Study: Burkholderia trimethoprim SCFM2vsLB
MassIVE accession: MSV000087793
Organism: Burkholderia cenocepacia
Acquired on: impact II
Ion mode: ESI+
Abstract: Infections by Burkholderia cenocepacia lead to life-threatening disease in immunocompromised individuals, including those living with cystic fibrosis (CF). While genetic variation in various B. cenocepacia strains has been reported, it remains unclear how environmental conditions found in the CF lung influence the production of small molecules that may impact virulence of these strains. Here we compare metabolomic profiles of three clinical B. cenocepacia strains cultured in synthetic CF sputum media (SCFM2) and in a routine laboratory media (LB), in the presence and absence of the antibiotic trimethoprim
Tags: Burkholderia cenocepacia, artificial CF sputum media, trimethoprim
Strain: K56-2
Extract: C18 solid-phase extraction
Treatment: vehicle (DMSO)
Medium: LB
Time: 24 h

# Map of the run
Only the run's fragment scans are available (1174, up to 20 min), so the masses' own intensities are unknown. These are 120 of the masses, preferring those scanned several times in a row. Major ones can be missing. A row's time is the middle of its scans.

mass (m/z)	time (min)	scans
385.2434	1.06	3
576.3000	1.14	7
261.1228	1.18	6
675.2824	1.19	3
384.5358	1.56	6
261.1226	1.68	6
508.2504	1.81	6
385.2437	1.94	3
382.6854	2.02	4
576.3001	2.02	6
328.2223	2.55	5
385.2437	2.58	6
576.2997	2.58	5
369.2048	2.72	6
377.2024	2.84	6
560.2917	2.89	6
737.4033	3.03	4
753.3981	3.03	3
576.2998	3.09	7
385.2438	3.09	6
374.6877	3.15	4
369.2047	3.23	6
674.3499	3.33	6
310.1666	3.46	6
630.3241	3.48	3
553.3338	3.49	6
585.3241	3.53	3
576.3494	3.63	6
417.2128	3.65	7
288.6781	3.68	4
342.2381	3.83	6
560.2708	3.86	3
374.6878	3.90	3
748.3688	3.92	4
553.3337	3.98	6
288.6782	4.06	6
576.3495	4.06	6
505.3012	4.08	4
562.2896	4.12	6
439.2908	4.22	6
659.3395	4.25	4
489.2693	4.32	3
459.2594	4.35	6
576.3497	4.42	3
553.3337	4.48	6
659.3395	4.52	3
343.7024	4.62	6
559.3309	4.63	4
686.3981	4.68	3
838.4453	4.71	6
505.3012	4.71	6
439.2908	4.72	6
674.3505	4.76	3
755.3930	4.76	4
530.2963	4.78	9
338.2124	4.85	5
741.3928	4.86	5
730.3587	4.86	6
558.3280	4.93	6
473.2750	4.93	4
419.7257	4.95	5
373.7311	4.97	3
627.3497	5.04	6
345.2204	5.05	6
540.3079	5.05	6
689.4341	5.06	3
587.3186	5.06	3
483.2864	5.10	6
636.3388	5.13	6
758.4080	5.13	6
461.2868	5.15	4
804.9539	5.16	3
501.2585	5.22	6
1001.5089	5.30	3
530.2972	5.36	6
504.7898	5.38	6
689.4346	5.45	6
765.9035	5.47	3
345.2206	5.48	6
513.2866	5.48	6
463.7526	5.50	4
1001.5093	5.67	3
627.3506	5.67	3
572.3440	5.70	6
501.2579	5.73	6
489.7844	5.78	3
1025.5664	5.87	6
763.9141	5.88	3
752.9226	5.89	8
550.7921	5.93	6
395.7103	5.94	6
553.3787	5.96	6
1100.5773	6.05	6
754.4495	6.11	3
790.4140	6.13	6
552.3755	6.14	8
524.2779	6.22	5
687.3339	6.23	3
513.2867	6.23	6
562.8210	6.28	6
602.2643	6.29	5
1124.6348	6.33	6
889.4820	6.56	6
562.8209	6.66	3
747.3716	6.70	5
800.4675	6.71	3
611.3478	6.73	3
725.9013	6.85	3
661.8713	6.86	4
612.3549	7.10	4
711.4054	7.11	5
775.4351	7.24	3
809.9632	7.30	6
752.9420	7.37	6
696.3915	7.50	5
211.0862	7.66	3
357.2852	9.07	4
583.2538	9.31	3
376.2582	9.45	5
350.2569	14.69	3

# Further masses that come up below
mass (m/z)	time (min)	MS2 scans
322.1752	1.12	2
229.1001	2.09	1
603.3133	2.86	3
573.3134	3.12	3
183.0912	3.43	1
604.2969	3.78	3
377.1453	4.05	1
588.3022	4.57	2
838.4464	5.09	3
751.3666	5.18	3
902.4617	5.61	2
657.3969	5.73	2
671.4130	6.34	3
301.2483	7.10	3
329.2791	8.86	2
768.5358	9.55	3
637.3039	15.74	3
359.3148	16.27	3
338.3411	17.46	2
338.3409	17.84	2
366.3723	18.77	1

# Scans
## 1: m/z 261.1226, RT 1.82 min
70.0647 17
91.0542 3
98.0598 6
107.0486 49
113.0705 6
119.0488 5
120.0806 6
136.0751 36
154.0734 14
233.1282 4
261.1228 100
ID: Neutral formula C14H16N2O3 ([M+H]+); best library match cyclo(tyrosyl-prolyl), SMILES O=C1C(Cc2ccc(O)cc2)N=C(O)C2CCCN12. Compound class: Carboxylic acids and derivatives.
Peak formulas, by exact mass:
  70.0647 C4H8N+ pyrrolinium (proline/pyrrolidine immonium)
  91.0542 C7H7+ benzyl/tropylium
  98.0598 C5H8NO+ (C9H9NO2 lost)
  107.0486 C7H7O+ hydroxybenzyl
  113.0705 C5H9N2O+ (C9H8O2 lost)
  119.0488 C8H7O+ (C6H10N2O2 lost)
  136.0751 C8H10NO+ tyrosine immonium
  233.1282 C13H17N2O2+ (CO lost)
  261.1228 precursor

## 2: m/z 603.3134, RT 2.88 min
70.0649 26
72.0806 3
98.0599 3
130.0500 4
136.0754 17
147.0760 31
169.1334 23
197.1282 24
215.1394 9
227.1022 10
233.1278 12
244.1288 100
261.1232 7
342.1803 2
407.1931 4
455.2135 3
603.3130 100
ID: Likely CC(C)C(N)C(=O)N1CCCC1C(=O)NC(Cc1ccc(O)cc1)C(=O)N1CCCC1C(=O)NC(CCC(N)=O)C(=O)O or a close isomer (C29H42N6O8, [M+H]+). Confidence 0.79. Class: Polypeptides.
Peak formulas, by exact mass:
  70.0649 C4H8N+
  130.0500 C5H8NO3+
  136.0754 C8H10NO+
  147.0760 C5H11N2O3+
  169.1334 C9H17N2O+
  197.1282 C10H17N2O2+
  215.1394 C10H19N2O3+
  233.1278 C13H17N2O2+
  244.1288 C10H18N3O4+
  261.1232 C14H17N2O3+
  603.3130 precursor

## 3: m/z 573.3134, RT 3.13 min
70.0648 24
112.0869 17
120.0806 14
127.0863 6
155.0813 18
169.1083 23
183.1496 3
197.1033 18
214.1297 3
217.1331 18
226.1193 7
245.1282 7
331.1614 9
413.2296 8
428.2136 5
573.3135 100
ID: Tentatively NC(N)=NCCCC(N)C(=O)NCC(=O)N1CCCC1C(=O)NC(Cc1ccccc1)C(=O)N1CCCC1C(=O)O or a related isomer (C27H40N8O6, [M+H]+). Confidence 0.51. Class: Polypeptides.
Peak formulas, by exact mass:
  70.0648 C4H8N+
  112.0869 C5H10N3+
  120.0806 C8H10N+
  127.0863 C6H11N2O+
  155.0813 C7H11N2O2+
  169.1083 C7H13N4O+
  183.1496 C10H19N2O+
  214.1297 C8H16N5O2+
  217.1331 C13H17N2O+
  226.1193 C10H16N3O3+
  573.3135 precursor

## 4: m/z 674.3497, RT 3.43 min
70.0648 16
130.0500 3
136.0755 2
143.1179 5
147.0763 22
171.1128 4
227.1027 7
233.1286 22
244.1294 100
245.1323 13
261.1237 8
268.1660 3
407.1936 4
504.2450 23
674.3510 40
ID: Tentatively CC(N)C(=O)NC(C(=O)N1CCCC1C(=O)NC(Cc1ccc(O)cc1)C(=O)N1CCCC1C(=O)NC(CCC(N)=O)C(=O)O)C(C)C or a related isomer (C32H47N7O9, [M+H]+). Confidence 0.51.
Peak formulas, by exact mass:
  70.0648 C4H8N+
  143.1179 C7H15N2O+
  147.0763 C5H11N2O3+
  171.1128 C8H15N2O2+
  233.1286 C13H17N2O2+
  261.1237 C14H17N2O3+
  674.3510 precursor

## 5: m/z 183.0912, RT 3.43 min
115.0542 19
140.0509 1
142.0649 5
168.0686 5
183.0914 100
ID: C12H10N2, seen as [M+H]+; assigned to Harman, Cc1nccc2c1[nH]c1ccccc12. Confidence 0.92. Class: Harmala alkaloids.
Ranked candidates for C12H10N2 [M+H]+:
  Harman, Cc1nccc2c1[nH]c1ccccc12 (0.92)
  something else (0.08)
Peak formulas, by exact mass:
  115.0542 C9H7+ (C3H4N2 lost)
  140.0509 C10H6N+ (C2H5N lost)
  142.0649 C10H8N+ (C2H3N lost)
  183.0914 precursor

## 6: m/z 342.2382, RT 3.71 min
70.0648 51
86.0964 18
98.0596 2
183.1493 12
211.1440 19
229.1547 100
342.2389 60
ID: Level 2: diprotin A | C17H31N3O4 | [M+H]+ | CCC(C)C(N)C(=O)N1CCCC1C(=O)NC(C(=O)O)C(C)CC No standard was run, so an isomer is possible. Class: Organic acids and derivatives > Carboxylic acids and derivatives.
Peak formulas, by exact mass:
  70.0648 C4H8N+
  86.0964 C5H12N+
  98.0596 C5H8NO+
  183.1493 C10H19N2O+ (C7H13NO3 lost)
  211.1440 C11H19N2O2+ (C6H13NO2 lost)
  229.1547 C11H21N2O3+ (C6H11NO lost)
  342.2389 precursor

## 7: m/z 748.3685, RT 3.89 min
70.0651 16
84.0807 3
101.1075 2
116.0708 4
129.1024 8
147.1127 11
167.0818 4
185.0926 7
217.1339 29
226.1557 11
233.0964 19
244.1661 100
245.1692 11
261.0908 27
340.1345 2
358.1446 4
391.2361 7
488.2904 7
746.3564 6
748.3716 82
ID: Likely CSCCC(NC(=O)C(N)CCC(=O)O)C(=O)N1CCCC1C(=O)NC(Cc1ccccc1)C(=O)N1CCCC1C(=O)NC(CCCCN)C(=O)O or a close isomer (C35H53N7O9S, [M+H]+). Confidence 0.76. Class: Polypeptides.
Peak formulas, by exact mass:
  70.0651 C4H8N+
  129.1024 C6H13N2O+
  147.1127 C6H15N2O2+
  167.0818 C8H11N2O2+
  185.0926 C8H13N2O3+
  226.1557 C11H20N3O2+
  244.1661 C11H22N3O3+
  748.3716 precursor

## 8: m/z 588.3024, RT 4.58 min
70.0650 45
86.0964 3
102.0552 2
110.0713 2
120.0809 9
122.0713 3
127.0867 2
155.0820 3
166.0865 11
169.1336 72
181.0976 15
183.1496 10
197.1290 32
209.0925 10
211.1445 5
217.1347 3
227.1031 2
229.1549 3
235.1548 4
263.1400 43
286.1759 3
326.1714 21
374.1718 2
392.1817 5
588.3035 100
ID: Tentatively CC(C)C(NC(=O)C1CCCN1)C(=O)NC(CCC(=O)O)C(=O)N1CCCC1C(=O)NC(Cc1ccccc1)C(=O)O or a related isomer (C29H41N5O8, [M+H]+). Confidence 0.50.
Peak formulas, by exact mass:
  70.0650 C4H8N+
  120.0809 C8H10N+
  122.0713 C6H8N3+
  166.0865 C9H12NO2+
  169.1336 C9H17N2O+
  181.0976 C9H13N2O2+
  183.1496 C10H19N2O+
  197.1290 C10H17N2O2+
  209.0925 C10H13N2O3+
  211.1445 C11H19N2O2+
  229.1549 C11H21N2O3+
  286.1759 C13H24N3O4+
  588.3035 precursor

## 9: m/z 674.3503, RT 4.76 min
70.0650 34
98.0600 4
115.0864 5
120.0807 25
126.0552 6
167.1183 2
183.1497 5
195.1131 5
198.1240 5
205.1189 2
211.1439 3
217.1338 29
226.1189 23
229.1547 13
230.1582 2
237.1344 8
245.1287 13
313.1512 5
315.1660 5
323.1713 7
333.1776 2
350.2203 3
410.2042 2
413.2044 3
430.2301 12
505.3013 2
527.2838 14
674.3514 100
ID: Tentatively CC(C)C(NC(=O)C(CO)NC(=O)C(CCC(N)=O)NC(=O)C1CCCN1C(=O)C1CCCN1C(=O)C(N)Cc1ccccc1)C(=O)O or a related isomer (C32H47N7O9, [M+H]+). Confidence 0.54. Class: Polypeptides.
Peak formulas, by exact mass:
  70.0650 C4H8N+
  98.0600 C5H8NO+
  115.0864 C5H11N2O+
  120.0807 C8H10N+
  126.0552 C6H8NO2+
  167.1183 C9H15N2O+
  183.1497 C10H19N2O+
  195.1131 C10H15N2O2+
  198.1240 C9H16N3O2+
  211.1439 C11H19N2O2+
  217.1338 C13H17N2O+
  226.1189 C10H16N3O3+
  229.1547 C11H21N2O3+
  245.1287 C14H17N2O2+
  674.3514 precursor

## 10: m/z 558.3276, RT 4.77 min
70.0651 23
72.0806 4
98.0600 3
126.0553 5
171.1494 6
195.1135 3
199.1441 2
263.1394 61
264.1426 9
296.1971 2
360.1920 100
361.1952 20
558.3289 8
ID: Likely CC(C)C(N)C(=O)NC(C(=O)N1CCCC1C(=O)N1CCCC1C(=O)NC(Cc1ccccc1)C(=O)O)C(C)C or a close isomer (C29H43N5O6, [M+H]+). Confidence 0.79. Class: Polypeptides.
Peak formulas, by exact mass:
  70.0651 C4H8N+
  126.0553 C6H8NO2+
  171.1494 C9H19N2O+
  360.1920 C19H26N3O4+ (C10H18N2O2 lost)
  558.3289 precursor

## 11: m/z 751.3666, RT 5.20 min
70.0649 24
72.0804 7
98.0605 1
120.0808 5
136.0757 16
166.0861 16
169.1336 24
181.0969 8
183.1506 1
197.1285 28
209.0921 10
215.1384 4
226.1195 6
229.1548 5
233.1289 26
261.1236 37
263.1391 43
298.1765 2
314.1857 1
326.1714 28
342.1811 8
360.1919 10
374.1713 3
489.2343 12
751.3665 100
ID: Likely CC(C)C(NC(=O)C1CCCN1C(=O)C(N)Cc1ccc(O)cc1)C(=O)NC(CCC(=O)O)C(=O)N1CCCC1C(=O)NC(Cc1ccccc1)C(=O)O or a close isomer (C38H50N6O10, [M+H]+). Confidence 0.71.
Peak formulas, by exact mass:
  70.0649 C4H8N+
  72.0804 C4H10N+
  120.0808 C8H10N+
  136.0757 C8H10NO+
  166.0861 C9H12NO2+
  169.1336 C9H17N2O+
  181.0969 C9H13N2O2+
  197.1285 C10H17N2O2+
  209.0921 C10H13N2O3+
  215.1384 C10H19N2O3+
  229.1548 C11H21N2O3+
  233.1289 C13H17N2O2+
  261.1236 C14H17N2O3+
  263.1391 C14H19N2O3+
  751.3665 precursor

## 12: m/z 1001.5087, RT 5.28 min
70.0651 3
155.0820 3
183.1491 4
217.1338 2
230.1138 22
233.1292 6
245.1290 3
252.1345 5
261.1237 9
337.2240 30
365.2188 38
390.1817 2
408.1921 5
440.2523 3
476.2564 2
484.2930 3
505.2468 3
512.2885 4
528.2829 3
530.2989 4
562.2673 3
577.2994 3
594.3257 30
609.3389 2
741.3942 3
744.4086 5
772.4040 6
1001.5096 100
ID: Tentatively CCC(C)C(NC(=O)C1CCCN1C(=O)CNC(=O)C1CCCN1C(=O)C(Cc1ccccc1)NC(=O)C1CCCN1C(=O)C(N)Cc1ccc(O)cc1)C(=O)N1CCCC1C(=O)NC(CC(N)=O)C(=O)O or a related isomer (C50H68N10O12, [M+H]+). Confidence 0.51. Class: Carboxylic acids and derivatives.
Ranked candidates for C50H68N10O12 [M+H]+:
  CCC(C)C(NC(=O)C1CCCN1C(=O)CNC(=O)C1CCCN1C(=O)C(Cc1ccccc1)NC(=O)C1CCCN1C(=O)C(N)Cc1ccc(O)cc1)C(=O)N1CCCC1C(=O)NC(CC(N)=O)C(=O)O (0.38)
  something else (0.62)
Peak formulas, by exact mass:
  70.0651 C4H8N+
  155.0820 C7H11N2O2+
  183.1491 C10H19N2O+
  217.1338 C13H17N2O+
  252.1345 C12H18N3O3+
  1001.5096 precursor

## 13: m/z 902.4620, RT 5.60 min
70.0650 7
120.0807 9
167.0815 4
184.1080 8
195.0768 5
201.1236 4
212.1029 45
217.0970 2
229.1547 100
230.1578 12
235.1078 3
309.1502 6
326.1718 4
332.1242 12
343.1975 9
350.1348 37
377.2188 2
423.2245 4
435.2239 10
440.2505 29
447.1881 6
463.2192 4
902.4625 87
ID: Tentatively CCC(C)C(NC(=O)C1CCCN1C(=O)C(CC(N)=O)NC(=O)C1CCCN1C(=O)C(NC(=O)C(CC(=O)O)NC(=O)C(CO)NC(=O)C(N)Cc1ccccc1)C(C)CC)C(=O)O or a related isomer (C42H63N9O13, [M+H]+). Confidence 0.50. Class: Peptidomimetics.
Ranked candidates for C42H63N9O13 [M+H]+:
  CCC(C)C(NC(=O)C1CCCN1C(=O)C(CC(N)=O)NC(=O)C1CCCN1C(=O)C(NC(=O)C(CC(=O)O)NC(=O)C(CO)NC(=O)C(N)Cc1ccccc1)C(C)CC)C(=O)O (0.15)
  something else (0.85)
Peak formulas, by exact mass:
  70.0650 C4H8N+
  120.0807 C8H10N+
  167.0815 C8H11N2O2+
  184.1080 C8H14N3O2+
  195.0768 C9H11N2O3+
  201.1236 C9H17N2O3+
  212.1029 C9H14N3O3+
  229.1547 C11H21N2O3+
  902.4625 precursor

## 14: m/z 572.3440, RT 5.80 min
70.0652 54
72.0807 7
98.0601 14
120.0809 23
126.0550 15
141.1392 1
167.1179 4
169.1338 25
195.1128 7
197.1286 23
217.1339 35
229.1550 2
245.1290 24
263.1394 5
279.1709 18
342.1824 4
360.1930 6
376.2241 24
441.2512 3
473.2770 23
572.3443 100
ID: Tentatively CC(C)CC(NC(=O)C(Cc1ccccc1)NC(=O)C1CCCN1C(=O)C1CCCN1C(=O)C(N)C(C)C)C(=O)O or a related isomer (C30H45N5O6, [M+H]+). Confidence 0.62. Class: Polypeptides.
Peak formulas, by exact mass:
  70.0652 C4H8N+
  72.0807 C4H10N+
  98.0601 C5H8NO+
  120.0809 C8H10N+
  126.0550 C6H8NO2+
  167.1179 C9H15N2O+
  169.1338 C9H17N2O+
  195.1128 C10H15N2O2+
  197.1286 C10H17N2O2+
  217.1339 C13H17N2O+
  229.1550 C11H21N2O3+
  245.1290 C14H17N2O2+
  342.1824 C19H24N3O3+
  360.1930 C19H26N3O4+
  473.2770 C25H37N4O5+ (C5H9NO lost)
  572.3443 precursor

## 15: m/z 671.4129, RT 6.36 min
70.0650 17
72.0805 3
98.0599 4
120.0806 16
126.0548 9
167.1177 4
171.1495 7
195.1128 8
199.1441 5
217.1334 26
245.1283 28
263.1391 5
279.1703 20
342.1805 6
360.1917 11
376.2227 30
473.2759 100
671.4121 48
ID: Tentatively CC(C)CC(NC(=O)C(Cc1ccccc1)NC(=O)C1CCCN1C(=O)C1CCCN1C(=O)C(NC(=O)C(N)C(C)C)C(C)C)C(=O)O or a related isomer (C35H54N6O7, [M+H]+). Confidence 0.56. Class: Polypeptides.
Peak formulas, by exact mass:
  70.0650 C4H8N+
  120.0806 C8H10N+
  126.0548 C6H8NO2+
  167.1177 C9H15N2O+
  171.1495 C9H19N2O+
  195.1128 C10H15N2O2+
  199.1441 C10H19N2O2+
  217.1334 C13H17N2O+
  245.1283 C14H17N2O2+
  263.1391 C14H19N2O3+
  279.1703 C15H23N2O3+
  671.4121 precursor

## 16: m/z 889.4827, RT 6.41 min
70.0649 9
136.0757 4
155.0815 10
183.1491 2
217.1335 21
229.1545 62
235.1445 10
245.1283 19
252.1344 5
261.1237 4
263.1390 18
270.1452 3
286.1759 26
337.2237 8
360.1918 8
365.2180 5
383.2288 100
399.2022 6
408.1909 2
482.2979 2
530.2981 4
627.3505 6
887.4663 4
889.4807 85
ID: Tentatively CCC(C)C(NC(=O)C1CCCN1C(=O)CNC(=O)C1CCCN1C(=O)C(Cc1ccccc1)NC(=O)C1CCCN1C(=O)C(Cc1ccc(O)cc1)NC(=O)C(N)C(C)C)C(=O)O or a related isomer (C46H64N8O10, [M+H]+). Confidence 0.51. Class: Carboxylic acids and derivatives.
Ranked candidates for C46H64N8O10 [M+H]+:
  CCC(C)C(NC(=O)C1CCCN1C(=O)CNC(=O)C1CCCN1C(=O)C(Cc1ccccc1)NC(=O)C1CCCN1C(=O)C(Cc1ccc(O)cc1)NC(=O)C(N)C(C)C)C(=O)O (0.37)
  CCC(C)C(NC(=O)C1CCCN1C(=O)CNC(=O)C1CCCN1C(=O)C(Cc1ccccc1)NC(=O)C1CCCN1C(=O)C(NC(=O)C(N)Cc1ccc(O)cc1)C(C)C)C(=O)O (in silico) (0.03)
  something else (0.60)
Peak formulas, by exact mass:
  70.0649 C4H8N+
  136.0757 C8H10NO+
  155.0815 C7H11N2O2+
  217.1335 C13H17N2O+
  229.1545 C11H21N2O3+
  235.1445 C13H19N2O2+
  252.1344 C12H18N3O3+
  263.1390 C14H19N2O3+
  889.4807 precursor

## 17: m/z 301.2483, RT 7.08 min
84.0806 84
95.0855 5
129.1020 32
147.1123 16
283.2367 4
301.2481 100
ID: Formula C16H32N2O3, ion [M+H]+. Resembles Lys-C10:0 (CCCCCCCCCC(=O)NC(CCCCN)C(=O)O) but not peak for peak; possibly an isomer. Could also be C10:0 N-Acyl Lysine (CCCCCCCCCC(=O)NCCCCC(N)C(=O)O).
Peak formulas, by exact mass:
  84.0806 C5H10N+
  95.0855 C7H11+
  129.1020 C6H13N2O+ (C10H20O2 lost)
  147.1123 C6H15N2O2+ (C10H18O lost)
  283.2367 C16H31N2O2+ (H2O lost)
  301.2481 precursor

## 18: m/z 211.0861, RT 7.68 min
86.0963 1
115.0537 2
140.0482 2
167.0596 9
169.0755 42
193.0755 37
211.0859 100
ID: [M+H]+ of C13H10N2O, probably 1-acetyl beta carboline, CC(=O)c1nccc2c1[nH]c1ccccc12. Confidence 0.74.
Ranked candidates for C13H10N2O [M+H]+:
  1-acetyl beta carboline, CC(=O)c1nccc2c1[nH]c1ccccc12 (0.74)
  1-(3H-benzo[e]benzimidazol-2-yl)ethanone, CC(=O)c1nc2c(ccc3ccccc32)[nH]1 (0.05)
  something else (0.21)
Peak formulas, by exact mass:
  115.0537 C9H7+ (C4H4N2O lost)
  167.0596 C11H7N2+ (C2H4O lost)
  169.0755 C11H9N2+ (C2H2O lost)
  193.0755 C13H9N2+ (H2O lost)
  211.0859 precursor

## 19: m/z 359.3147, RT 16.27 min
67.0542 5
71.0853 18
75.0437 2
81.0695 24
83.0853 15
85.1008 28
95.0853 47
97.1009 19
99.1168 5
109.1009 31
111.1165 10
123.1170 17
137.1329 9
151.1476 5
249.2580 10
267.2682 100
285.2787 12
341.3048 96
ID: Level 3: C21H42O4 | [M+H]+ | MG 18:0 or isomer. Compound class: monoacylglycerol.
Peak formulas, by exact mass:
  67.0542 C5H7+
  71.0853 C5H11+
  75.0437 C3H7O2+
  81.0695 C6H9+
  83.0853 C6H11+
  85.1008 C6H13+
  95.0853 C7H11+
  97.1009 C7H13+
  99.1168 C7H15+
  109.1009 C8H13+
  111.1165 C8H15+
  123.1170 C9H15+
  137.1329 C10H17+
  151.1476 C11H19+
  249.2580 C18H33+
  267.2682 C18H35O+ (C3H8O3 lost)
  285.2787 C18H37O2+ (C3H6O2 lost)
  341.3048 C21H41O3+ (H2O lost)

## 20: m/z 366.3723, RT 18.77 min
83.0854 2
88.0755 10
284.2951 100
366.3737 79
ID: Likely N-cyclohexyloctadecanamide, CCCCCCCCCCCCCCCCCC(=O)NC1CCCCC1 or a close isomer (C24H47NO, [M+H]+). Confidence 0.77. Class: Fatty Acyls.
Peak formulas, by exact mass:
  88.0755 C4H10NO+
  284.2951 C18H38NO+ (C6H10 lost)
  366.3737 precursor

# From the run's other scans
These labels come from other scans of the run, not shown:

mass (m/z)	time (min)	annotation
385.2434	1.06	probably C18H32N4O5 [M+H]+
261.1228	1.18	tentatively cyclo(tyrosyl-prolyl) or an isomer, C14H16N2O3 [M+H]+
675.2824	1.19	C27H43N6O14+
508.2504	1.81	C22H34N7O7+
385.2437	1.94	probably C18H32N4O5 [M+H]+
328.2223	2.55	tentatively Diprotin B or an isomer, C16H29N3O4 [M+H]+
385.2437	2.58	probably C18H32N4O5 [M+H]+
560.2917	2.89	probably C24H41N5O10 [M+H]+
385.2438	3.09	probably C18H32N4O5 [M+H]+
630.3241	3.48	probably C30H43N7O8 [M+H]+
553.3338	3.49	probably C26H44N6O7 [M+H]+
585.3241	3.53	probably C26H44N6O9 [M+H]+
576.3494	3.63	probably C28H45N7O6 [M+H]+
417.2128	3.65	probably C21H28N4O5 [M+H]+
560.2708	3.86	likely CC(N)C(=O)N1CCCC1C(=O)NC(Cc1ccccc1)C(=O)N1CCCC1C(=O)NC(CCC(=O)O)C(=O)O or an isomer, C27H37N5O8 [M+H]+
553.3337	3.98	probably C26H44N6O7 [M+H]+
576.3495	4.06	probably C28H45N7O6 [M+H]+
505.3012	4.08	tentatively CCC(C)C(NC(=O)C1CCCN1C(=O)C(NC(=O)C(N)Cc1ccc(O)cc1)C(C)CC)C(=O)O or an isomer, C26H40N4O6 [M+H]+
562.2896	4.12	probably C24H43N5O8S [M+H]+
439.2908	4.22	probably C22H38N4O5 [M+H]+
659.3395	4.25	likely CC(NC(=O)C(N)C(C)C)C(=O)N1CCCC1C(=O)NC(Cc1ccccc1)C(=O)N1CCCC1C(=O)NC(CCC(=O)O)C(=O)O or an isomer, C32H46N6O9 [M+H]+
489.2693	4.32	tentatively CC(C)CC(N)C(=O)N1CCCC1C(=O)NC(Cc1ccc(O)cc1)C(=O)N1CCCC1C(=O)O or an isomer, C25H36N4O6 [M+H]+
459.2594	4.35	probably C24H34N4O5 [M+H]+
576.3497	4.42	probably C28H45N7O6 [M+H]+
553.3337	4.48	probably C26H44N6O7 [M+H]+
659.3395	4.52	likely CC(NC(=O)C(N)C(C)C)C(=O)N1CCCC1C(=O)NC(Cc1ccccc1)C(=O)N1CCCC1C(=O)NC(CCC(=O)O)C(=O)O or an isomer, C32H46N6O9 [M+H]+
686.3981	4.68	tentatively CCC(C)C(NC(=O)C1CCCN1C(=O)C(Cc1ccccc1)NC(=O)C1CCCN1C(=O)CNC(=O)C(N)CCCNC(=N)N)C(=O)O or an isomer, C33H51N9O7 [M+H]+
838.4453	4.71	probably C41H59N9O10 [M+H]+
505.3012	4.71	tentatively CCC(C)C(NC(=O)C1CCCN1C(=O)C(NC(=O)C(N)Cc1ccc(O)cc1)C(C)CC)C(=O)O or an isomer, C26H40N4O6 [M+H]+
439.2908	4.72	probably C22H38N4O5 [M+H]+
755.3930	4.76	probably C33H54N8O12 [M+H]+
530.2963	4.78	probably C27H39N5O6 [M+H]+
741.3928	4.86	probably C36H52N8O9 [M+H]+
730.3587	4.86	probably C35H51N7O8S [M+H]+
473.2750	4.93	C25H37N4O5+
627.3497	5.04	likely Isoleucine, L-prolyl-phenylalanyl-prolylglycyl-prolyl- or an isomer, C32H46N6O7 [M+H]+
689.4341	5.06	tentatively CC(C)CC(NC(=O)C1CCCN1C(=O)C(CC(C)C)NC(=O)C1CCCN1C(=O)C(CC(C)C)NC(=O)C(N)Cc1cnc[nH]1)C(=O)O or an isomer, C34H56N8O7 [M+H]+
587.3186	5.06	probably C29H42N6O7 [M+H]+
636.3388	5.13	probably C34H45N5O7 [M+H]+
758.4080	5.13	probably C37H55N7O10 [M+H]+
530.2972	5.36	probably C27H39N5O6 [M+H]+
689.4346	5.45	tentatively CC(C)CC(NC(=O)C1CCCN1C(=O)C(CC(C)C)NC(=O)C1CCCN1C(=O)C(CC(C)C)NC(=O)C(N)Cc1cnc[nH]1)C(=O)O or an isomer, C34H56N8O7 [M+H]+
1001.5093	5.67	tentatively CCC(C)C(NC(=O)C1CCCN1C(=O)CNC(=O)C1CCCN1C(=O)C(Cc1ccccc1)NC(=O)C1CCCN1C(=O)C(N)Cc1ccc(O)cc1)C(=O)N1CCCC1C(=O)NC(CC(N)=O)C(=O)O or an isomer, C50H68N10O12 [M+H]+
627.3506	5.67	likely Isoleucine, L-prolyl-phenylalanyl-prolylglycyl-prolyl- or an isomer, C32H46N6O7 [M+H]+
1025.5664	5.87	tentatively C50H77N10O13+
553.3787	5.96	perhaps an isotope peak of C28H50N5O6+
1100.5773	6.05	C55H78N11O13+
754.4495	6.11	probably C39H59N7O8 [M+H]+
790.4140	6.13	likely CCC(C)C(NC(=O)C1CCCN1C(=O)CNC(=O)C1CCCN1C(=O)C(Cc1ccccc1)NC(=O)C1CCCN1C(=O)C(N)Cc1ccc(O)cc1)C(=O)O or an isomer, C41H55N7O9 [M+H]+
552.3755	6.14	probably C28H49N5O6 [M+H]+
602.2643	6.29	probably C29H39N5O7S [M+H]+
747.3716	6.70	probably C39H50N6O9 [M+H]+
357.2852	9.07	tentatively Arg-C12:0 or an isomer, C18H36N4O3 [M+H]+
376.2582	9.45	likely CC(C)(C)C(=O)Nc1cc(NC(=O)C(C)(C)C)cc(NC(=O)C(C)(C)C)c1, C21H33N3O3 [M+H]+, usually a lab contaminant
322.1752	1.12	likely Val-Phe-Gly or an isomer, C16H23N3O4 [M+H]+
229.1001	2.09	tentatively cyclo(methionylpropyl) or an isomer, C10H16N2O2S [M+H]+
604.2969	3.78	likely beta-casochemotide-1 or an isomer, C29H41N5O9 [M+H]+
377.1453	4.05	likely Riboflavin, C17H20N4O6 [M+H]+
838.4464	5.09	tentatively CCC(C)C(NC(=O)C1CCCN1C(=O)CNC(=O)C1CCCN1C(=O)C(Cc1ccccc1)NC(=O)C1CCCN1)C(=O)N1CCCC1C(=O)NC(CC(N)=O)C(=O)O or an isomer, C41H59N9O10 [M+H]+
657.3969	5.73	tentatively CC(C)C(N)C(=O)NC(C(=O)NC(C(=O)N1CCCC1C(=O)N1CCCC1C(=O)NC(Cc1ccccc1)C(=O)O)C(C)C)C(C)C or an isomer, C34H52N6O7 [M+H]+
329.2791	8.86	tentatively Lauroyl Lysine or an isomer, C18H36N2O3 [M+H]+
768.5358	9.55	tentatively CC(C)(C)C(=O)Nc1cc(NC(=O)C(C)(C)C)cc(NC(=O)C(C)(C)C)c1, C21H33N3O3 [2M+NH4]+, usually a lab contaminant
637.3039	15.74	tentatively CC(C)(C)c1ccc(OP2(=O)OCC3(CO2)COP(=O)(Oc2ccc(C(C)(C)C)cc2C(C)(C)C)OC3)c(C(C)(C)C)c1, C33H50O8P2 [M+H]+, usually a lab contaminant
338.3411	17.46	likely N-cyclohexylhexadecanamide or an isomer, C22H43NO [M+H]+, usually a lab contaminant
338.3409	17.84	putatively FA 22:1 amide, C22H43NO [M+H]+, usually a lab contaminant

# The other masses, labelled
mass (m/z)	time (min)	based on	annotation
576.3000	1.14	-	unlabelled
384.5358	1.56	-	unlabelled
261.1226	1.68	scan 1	putatively cyclo(tyrosyl-prolyl), C14H16N2O3 [M+H]+
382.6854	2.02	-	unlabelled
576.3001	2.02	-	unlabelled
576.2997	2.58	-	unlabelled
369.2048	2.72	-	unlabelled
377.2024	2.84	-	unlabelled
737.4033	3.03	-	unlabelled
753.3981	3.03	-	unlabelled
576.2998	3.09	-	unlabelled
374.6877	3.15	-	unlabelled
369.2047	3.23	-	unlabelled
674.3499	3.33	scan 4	tentatively CC(N)C(=O)NC(C(=O)N1CCCC1C(=O)NC(Cc1ccc(O)cc1)C(=O)N1CCCC1C(=O)NC(CCC(N)=O)C(=O)O)C(C)C or an isomer, C32H47N7O9 [M+H]+
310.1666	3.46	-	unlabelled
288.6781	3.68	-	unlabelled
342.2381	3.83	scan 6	putatively diprotin A or an isomer, C17H31N3O4 [M+H]+
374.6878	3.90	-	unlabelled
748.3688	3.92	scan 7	likely CSCCC(NC(=O)C(N)CCC(=O)O)C(=O)N1CCCC1C(=O)NC(Cc1ccccc1)C(=O)N1CCCC1C(=O)NC(CCCCN)C(=O)O or an isomer, C35H53N7O9S [M+H]+
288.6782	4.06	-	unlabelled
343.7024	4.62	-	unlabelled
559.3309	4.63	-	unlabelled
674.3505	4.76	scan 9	tentatively CC(C)C(NC(=O)C(CO)NC(=O)C(CCC(N)=O)NC(=O)C1CCCN1C(=O)C1CCCN1C(=O)C(N)Cc1ccccc1)C(=O)O or an isomer, C32H47N7O9 [M+H]+
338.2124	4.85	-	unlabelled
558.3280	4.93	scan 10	likely CC(C)C(N)C(=O)NC(C(=O)N1CCCC1C(=O)N1CCCC1C(=O)NC(Cc1ccccc1)C(=O)O)C(C)C or an isomer, C29H43N5O6 [M+H]+
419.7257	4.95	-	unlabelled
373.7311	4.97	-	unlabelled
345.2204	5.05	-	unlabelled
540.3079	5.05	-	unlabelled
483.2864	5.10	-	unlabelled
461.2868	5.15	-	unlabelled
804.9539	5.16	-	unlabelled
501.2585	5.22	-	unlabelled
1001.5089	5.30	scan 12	tentatively CCC(C)C(NC(=O)C1CCCN1C(=O)CNC(=O)C1CCCN1C(=O)C(Cc1ccccc1)NC(=O)C1CCCN1C(=O)C(N)Cc1ccc(O)cc1)C(=O)N1CCCC1C(=O)NC(CC(N)=O)C(=O)O or an isomer, C50H68N10O12 [M+H]+
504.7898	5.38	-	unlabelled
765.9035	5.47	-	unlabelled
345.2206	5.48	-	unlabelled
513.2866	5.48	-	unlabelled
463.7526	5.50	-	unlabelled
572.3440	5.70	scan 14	tentatively CC(C)CC(NC(=O)C(Cc1ccccc1)NC(=O)C1CCCN1C(=O)C1CCCN1C(=O)C(N)C(C)C)C(=O)O or an isomer, C30H45N5O6 [M+H]+
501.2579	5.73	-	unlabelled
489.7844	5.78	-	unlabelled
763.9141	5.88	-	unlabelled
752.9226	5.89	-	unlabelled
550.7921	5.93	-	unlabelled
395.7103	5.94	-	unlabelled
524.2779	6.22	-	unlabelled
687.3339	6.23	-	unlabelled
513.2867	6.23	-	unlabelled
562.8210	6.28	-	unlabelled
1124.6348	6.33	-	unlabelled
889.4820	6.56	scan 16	tentatively CCC(C)C(NC(=O)C1CCCN1C(=O)CNC(=O)C1CCCN1C(=O)C(Cc1ccccc1)NC(=O)C1CCCN1C(=O)C(Cc1ccc(O)cc1)NC(=O)C(N)C(C)C)C(=O)O or an isomer, C46H64N8O10 [M+H]+
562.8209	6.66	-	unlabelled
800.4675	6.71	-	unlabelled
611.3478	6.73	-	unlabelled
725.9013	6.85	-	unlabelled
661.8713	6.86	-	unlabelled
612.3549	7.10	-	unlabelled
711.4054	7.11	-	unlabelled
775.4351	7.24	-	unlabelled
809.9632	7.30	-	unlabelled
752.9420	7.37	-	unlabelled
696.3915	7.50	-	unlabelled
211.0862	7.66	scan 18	likely 1-acetyl beta carboline, C13H10N2O [M+H]+
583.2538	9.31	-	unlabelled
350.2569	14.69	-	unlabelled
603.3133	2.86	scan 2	likely CC(C)C(N)C(=O)N1CCCC1C(=O)NC(Cc1ccc(O)cc1)C(=O)N1CCCC1C(=O)NC(CCC(N)=O)C(=O)O or an isomer, C29H42N6O8 [M+H]+
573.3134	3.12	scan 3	tentatively NC(N)=NCCCC(N)C(=O)NCC(=O)N1CCCC1C(=O)NC(Cc1ccccc1)C(=O)N1CCCC1C(=O)O or an isomer, C27H40N8O6 [M+H]+
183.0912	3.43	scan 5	Harman, C12H10N2 [M+H]+
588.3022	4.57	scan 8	tentatively CC(C)C(NC(=O)C1CCCN1)C(=O)NC(CCC(=O)O)C(=O)N1CCCC1C(=O)NC(Cc1ccccc1)C(=O)O or an isomer, C29H41N5O8 [M+H]+
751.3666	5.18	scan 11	likely CC(C)C(NC(=O)C1CCCN1C(=O)C(N)Cc1ccc(O)cc1)C(=O)NC(CCC(=O)O)C(=O)N1CCCC1C(=O)NC(Cc1ccccc1)C(=O)O or an isomer, C38H50N6O10 [M+H]+
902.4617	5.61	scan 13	tentatively CCC(C)C(NC(=O)C1CCCN1C(=O)C(CC(N)=O)NC(=O)C1CCCN1C(=O)C(NC(=O)C(CC(=O)O)NC(=O)C(CO)NC(=O)C(N)Cc1ccccc1)C(C)CC)C(=O)O or an isomer, C42H63N9O13 [M+H]+
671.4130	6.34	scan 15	tentatively CC(C)CC(NC(=O)C(Cc1ccccc1)NC(=O)C1CCCN1C(=O)C1CCCN1C(=O)C(NC(=O)C(N)C(C)C)C(C)C)C(=O)O or an isomer, C35H54N6O7 [M+H]+
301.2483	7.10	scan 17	tentatively Lys-C10:0 or an isomer, C16H32N2O3 [M+H]+
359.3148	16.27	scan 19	tentatively MG 18:0 or an isomer, C21H42O4 [M+H]+
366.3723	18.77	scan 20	likely N-cyclohexyloctadecanamide or an isomer, C24H47NO [M+H]+, usually a lab contaminant

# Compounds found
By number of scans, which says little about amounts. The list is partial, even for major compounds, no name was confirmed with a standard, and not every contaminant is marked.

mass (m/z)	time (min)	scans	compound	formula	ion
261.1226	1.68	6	putatively cyclo(tyrosyl-prolyl)	C14H16N2O3	[M+H]+
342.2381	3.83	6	putatively diprotin A or an isomer	C17H31N3O4	[M+H]+
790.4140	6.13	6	likely CCC(C)C(NC(=O)C1CCCN1C(=O)CNC(=O)C1CCCN1C(=O)C(Cc1ccccc1)NC(=O)C1CCCN1C(=O)C(N)Cc1ccc(O)cc1)C(=O)O or an isomer	C41H55N7O9	[M+H]+
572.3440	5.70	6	tentatively CC(C)CC(NC(=O)C(Cc1ccccc1)NC(=O)C1CCCN1C(=O)C1CCCN1C(=O)C(N)C(C)C)C(=O)O or an isomer	C30H45N5O6	[M+H]+
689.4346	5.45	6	tentatively CC(C)CC(NC(=O)C1CCCN1C(=O)C(CC(C)C)NC(=O)C1CCCN1C(=O)C(CC(C)C)NC(=O)C(N)Cc1cnc[nH]1)C(=O)O or an isomer	C34H56N8O7	[M+H]+
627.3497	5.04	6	likely Isoleucine, L-prolyl-phenylalanyl-prolylglycyl-prolyl- or an isomer	C32H46N6O7	[M+H]+
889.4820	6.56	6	tentatively CCC(C)C(NC(=O)C1CCCN1C(=O)CNC(=O)C1CCCN1C(=O)C(Cc1ccccc1)NC(=O)C1CCCN1C(=O)C(Cc1ccc(O)cc1)NC(=O)C(N)C(C)C)C(=O)O or an isomer	C46H64N8O10	[M+H]+
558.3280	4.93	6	likely CC(C)C(N)C(=O)NC(C(=O)N1CCCC1C(=O)N1CCCC1C(=O)NC(Cc1ccccc1)C(=O)O)C(C)C or an isomer	C29H43N5O6	[M+H]+
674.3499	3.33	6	tentatively CC(N)C(=O)NC(C(=O)N1CCCC1C(=O)NC(Cc1ccc(O)cc1)C(=O)N1CCCC1C(=O)NC(CCC(N)=O)C(=O)O)C(C)C or an isomer	C32H47N7O9	[M+H]+
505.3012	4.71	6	tentatively CCC(C)C(NC(=O)C1CCCN1C(=O)C(NC(=O)C(N)Cc1ccc(O)cc1)C(C)CC)C(=O)O or an isomer	C26H40N4O6	[M+H]+
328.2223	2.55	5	tentatively Diprotin B or an isomer	C16H29N3O4	[M+H]+
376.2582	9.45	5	likely CC(C)(C)C(=O)Nc1cc(NC(=O)C(C)(C)C)cc(NC(=O)C(C)(C)C)c1, usually a lab contaminant	C21H33N3O3	[M+H]+
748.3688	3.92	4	likely CSCCC(NC(=O)C(N)CCC(=O)O)C(=O)N1CCCC1C(=O)NC(Cc1ccccc1)C(=O)N1CCCC1C(=O)NC(CCCCN)C(=O)O or an isomer	C35H53N7O9S	[M+H]+
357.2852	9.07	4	tentatively Arg-C12:0 or an isomer	C18H36N4O3	[M+H]+
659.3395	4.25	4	likely CC(NC(=O)C(N)C(C)C)C(=O)N1CCCC1C(=O)NC(Cc1ccccc1)C(=O)N1CCCC1C(=O)NC(CCC(=O)O)C(=O)O or an isomer	C32H46N6O9	[M+H]+
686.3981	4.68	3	tentatively CCC(C)C(NC(=O)C1CCCN1C(=O)C(Cc1ccccc1)NC(=O)C1CCCN1C(=O)CNC(=O)C(N)CCCNC(=N)N)C(=O)O or an isomer	C33H51N9O7	[M+H]+
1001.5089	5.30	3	tentatively CCC(C)C(NC(=O)C1CCCN1C(=O)CNC(=O)C1CCCN1C(=O)C(Cc1ccccc1)NC(=O)C1CCCN1C(=O)C(N)Cc1ccc(O)cc1)C(=O)N1CCCC1C(=O)NC(CC(N)=O)C(=O)O or an isomer	C50H68N10O12	[M+H]+
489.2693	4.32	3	tentatively CC(C)CC(N)C(=O)N1CCCC1C(=O)NC(Cc1ccc(O)cc1)C(=O)N1CCCC1C(=O)O or an isomer	C25H36N4O6	[M+H]+
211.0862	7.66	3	likely 1-acetyl beta carboline	C13H10N2O	[M+H]+
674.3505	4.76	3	tentatively CC(C)C(NC(=O)C(CO)NC(=O)C(CCC(N)=O)NC(=O)C1CCCN1C(=O)C1CCCN1C(=O)C(N)Cc1ccccc1)C(=O)O or an isomer	C32H47N7O9	[M+H]+
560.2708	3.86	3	likely CC(N)C(=O)N1CCCC1C(=O)NC(Cc1ccccc1)C(=O)N1CCCC1C(=O)NC(CCC(=O)O)C(=O)O or an isomer	C27H37N5O8	[M+H]+
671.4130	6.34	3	tentatively CC(C)CC(NC(=O)C(Cc1ccccc1)NC(=O)C1CCCN1C(=O)C1CCCN1C(=O)C(NC(=O)C(N)C(C)C)C(C)C)C(=O)O or an isomer	C35H54N6O7	[M+H]+
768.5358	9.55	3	tentatively CC(C)(C)C(=O)Nc1cc(NC(=O)C(C)(C)C)cc(NC(=O)C(C)(C)C)c1, usually a lab contaminant	C21H33N3O3	[2M+NH4]+
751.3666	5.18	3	likely CC(C)C(NC(=O)C1CCCN1C(=O)C(N)Cc1ccc(O)cc1)C(=O)NC(CCC(=O)O)C(=O)N1CCCC1C(=O)NC(Cc1ccccc1)C(=O)O or an isomer	C38H50N6O10	[M+H]+
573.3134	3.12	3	tentatively NC(N)=NCCCC(N)C(=O)NCC(=O)N1CCCC1C(=O)NC(Cc1ccccc1)C(=O)N1CCCC1C(=O)O or an isomer	C27H40N8O6	[M+H]+
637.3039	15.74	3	tentatively CC(C)(C)c1ccc(OP2(=O)OCC3(CO2)COP(=O)(Oc2ccc(C(C)(C)C)cc2C(C)(C)C)OC3)c(C(C)(C)C)c1, usually a lab contaminant	C33H50O8P2	[M+H]+
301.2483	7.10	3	tentatively Lys-C10:0 or an isomer	C16H32N2O3	[M+H]+
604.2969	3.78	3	likely beta-casochemotide-1 or an isomer	C29H41N5O9	[M+H]+
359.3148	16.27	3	tentatively MG 18:0 or an isomer	C21H42O4	[M+H]+
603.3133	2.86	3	likely CC(C)C(N)C(=O)N1CCCC1C(=O)NC(Cc1ccc(O)cc1)C(=O)N1CCCC1C(=O)NC(CCC(N)=O)C(=O)O or an isomer	C29H42N6O8	[M+H]+
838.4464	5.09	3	tentatively CCC(C)C(NC(=O)C1CCCN1C(=O)CNC(=O)C1CCCN1C(=O)C(Cc1ccccc1)NC(=O)C1CCCN1)C(=O)N1CCCC1C(=O)NC(CC(N)=O)C(=O)O or an isomer	C41H59N9O10	[M+H]+
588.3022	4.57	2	tentatively CC(C)C(NC(=O)C1CCCN1)C(=O)NC(CCC(=O)O)C(=O)N1CCCC1C(=O)NC(Cc1ccccc1)C(=O)O or an isomer	C29H41N5O8	[M+H]+
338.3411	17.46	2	likely N-cyclohexylhexadecanamide or an isomer, usually a lab contaminant	C22H43NO	[M+H]+
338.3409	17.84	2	putatively FA 22:1 amide, usually a lab contaminant	C22H43NO	[M+H]+
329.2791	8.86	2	tentatively Lauroyl Lysine or an isomer	C18H36N2O3	[M+H]+
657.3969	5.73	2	tentatively CC(C)C(N)C(=O)NC(C(=O)NC(C(=O)N1CCCC1C(=O)N1CCCC1C(=O)NC(Cc1ccccc1)C(=O)O)C(C)C)C(C)C or an isomer	C34H52N6O7	[M+H]+
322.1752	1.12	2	likely Val-Phe-Gly or an isomer	C16H23N3O4	[M+H]+
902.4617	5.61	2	tentatively CCC(C)C(NC(=O)C1CCCN1C(=O)C(CC(N)=O)NC(=O)C1CCCN1C(=O)C(NC(=O)C(CC(=O)O)NC(=O)C(CO)NC(=O)C(N)Cc1ccccc1)C(C)CC)C(=O)O or an isomer	C42H63N9O13	[M+H]+
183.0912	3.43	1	Harman	C12H10N2	[M+H]+
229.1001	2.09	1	tentatively cyclo(methionylpropyl) or an isomer	C10H16N2O2S	[M+H]+
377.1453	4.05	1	likely Riboflavin	C17H20N4O6	[M+H]+
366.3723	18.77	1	likely N-cyclohexyloctadecanamide or an isomer, usually a lab contaminant	C24H47NO	[M+H]+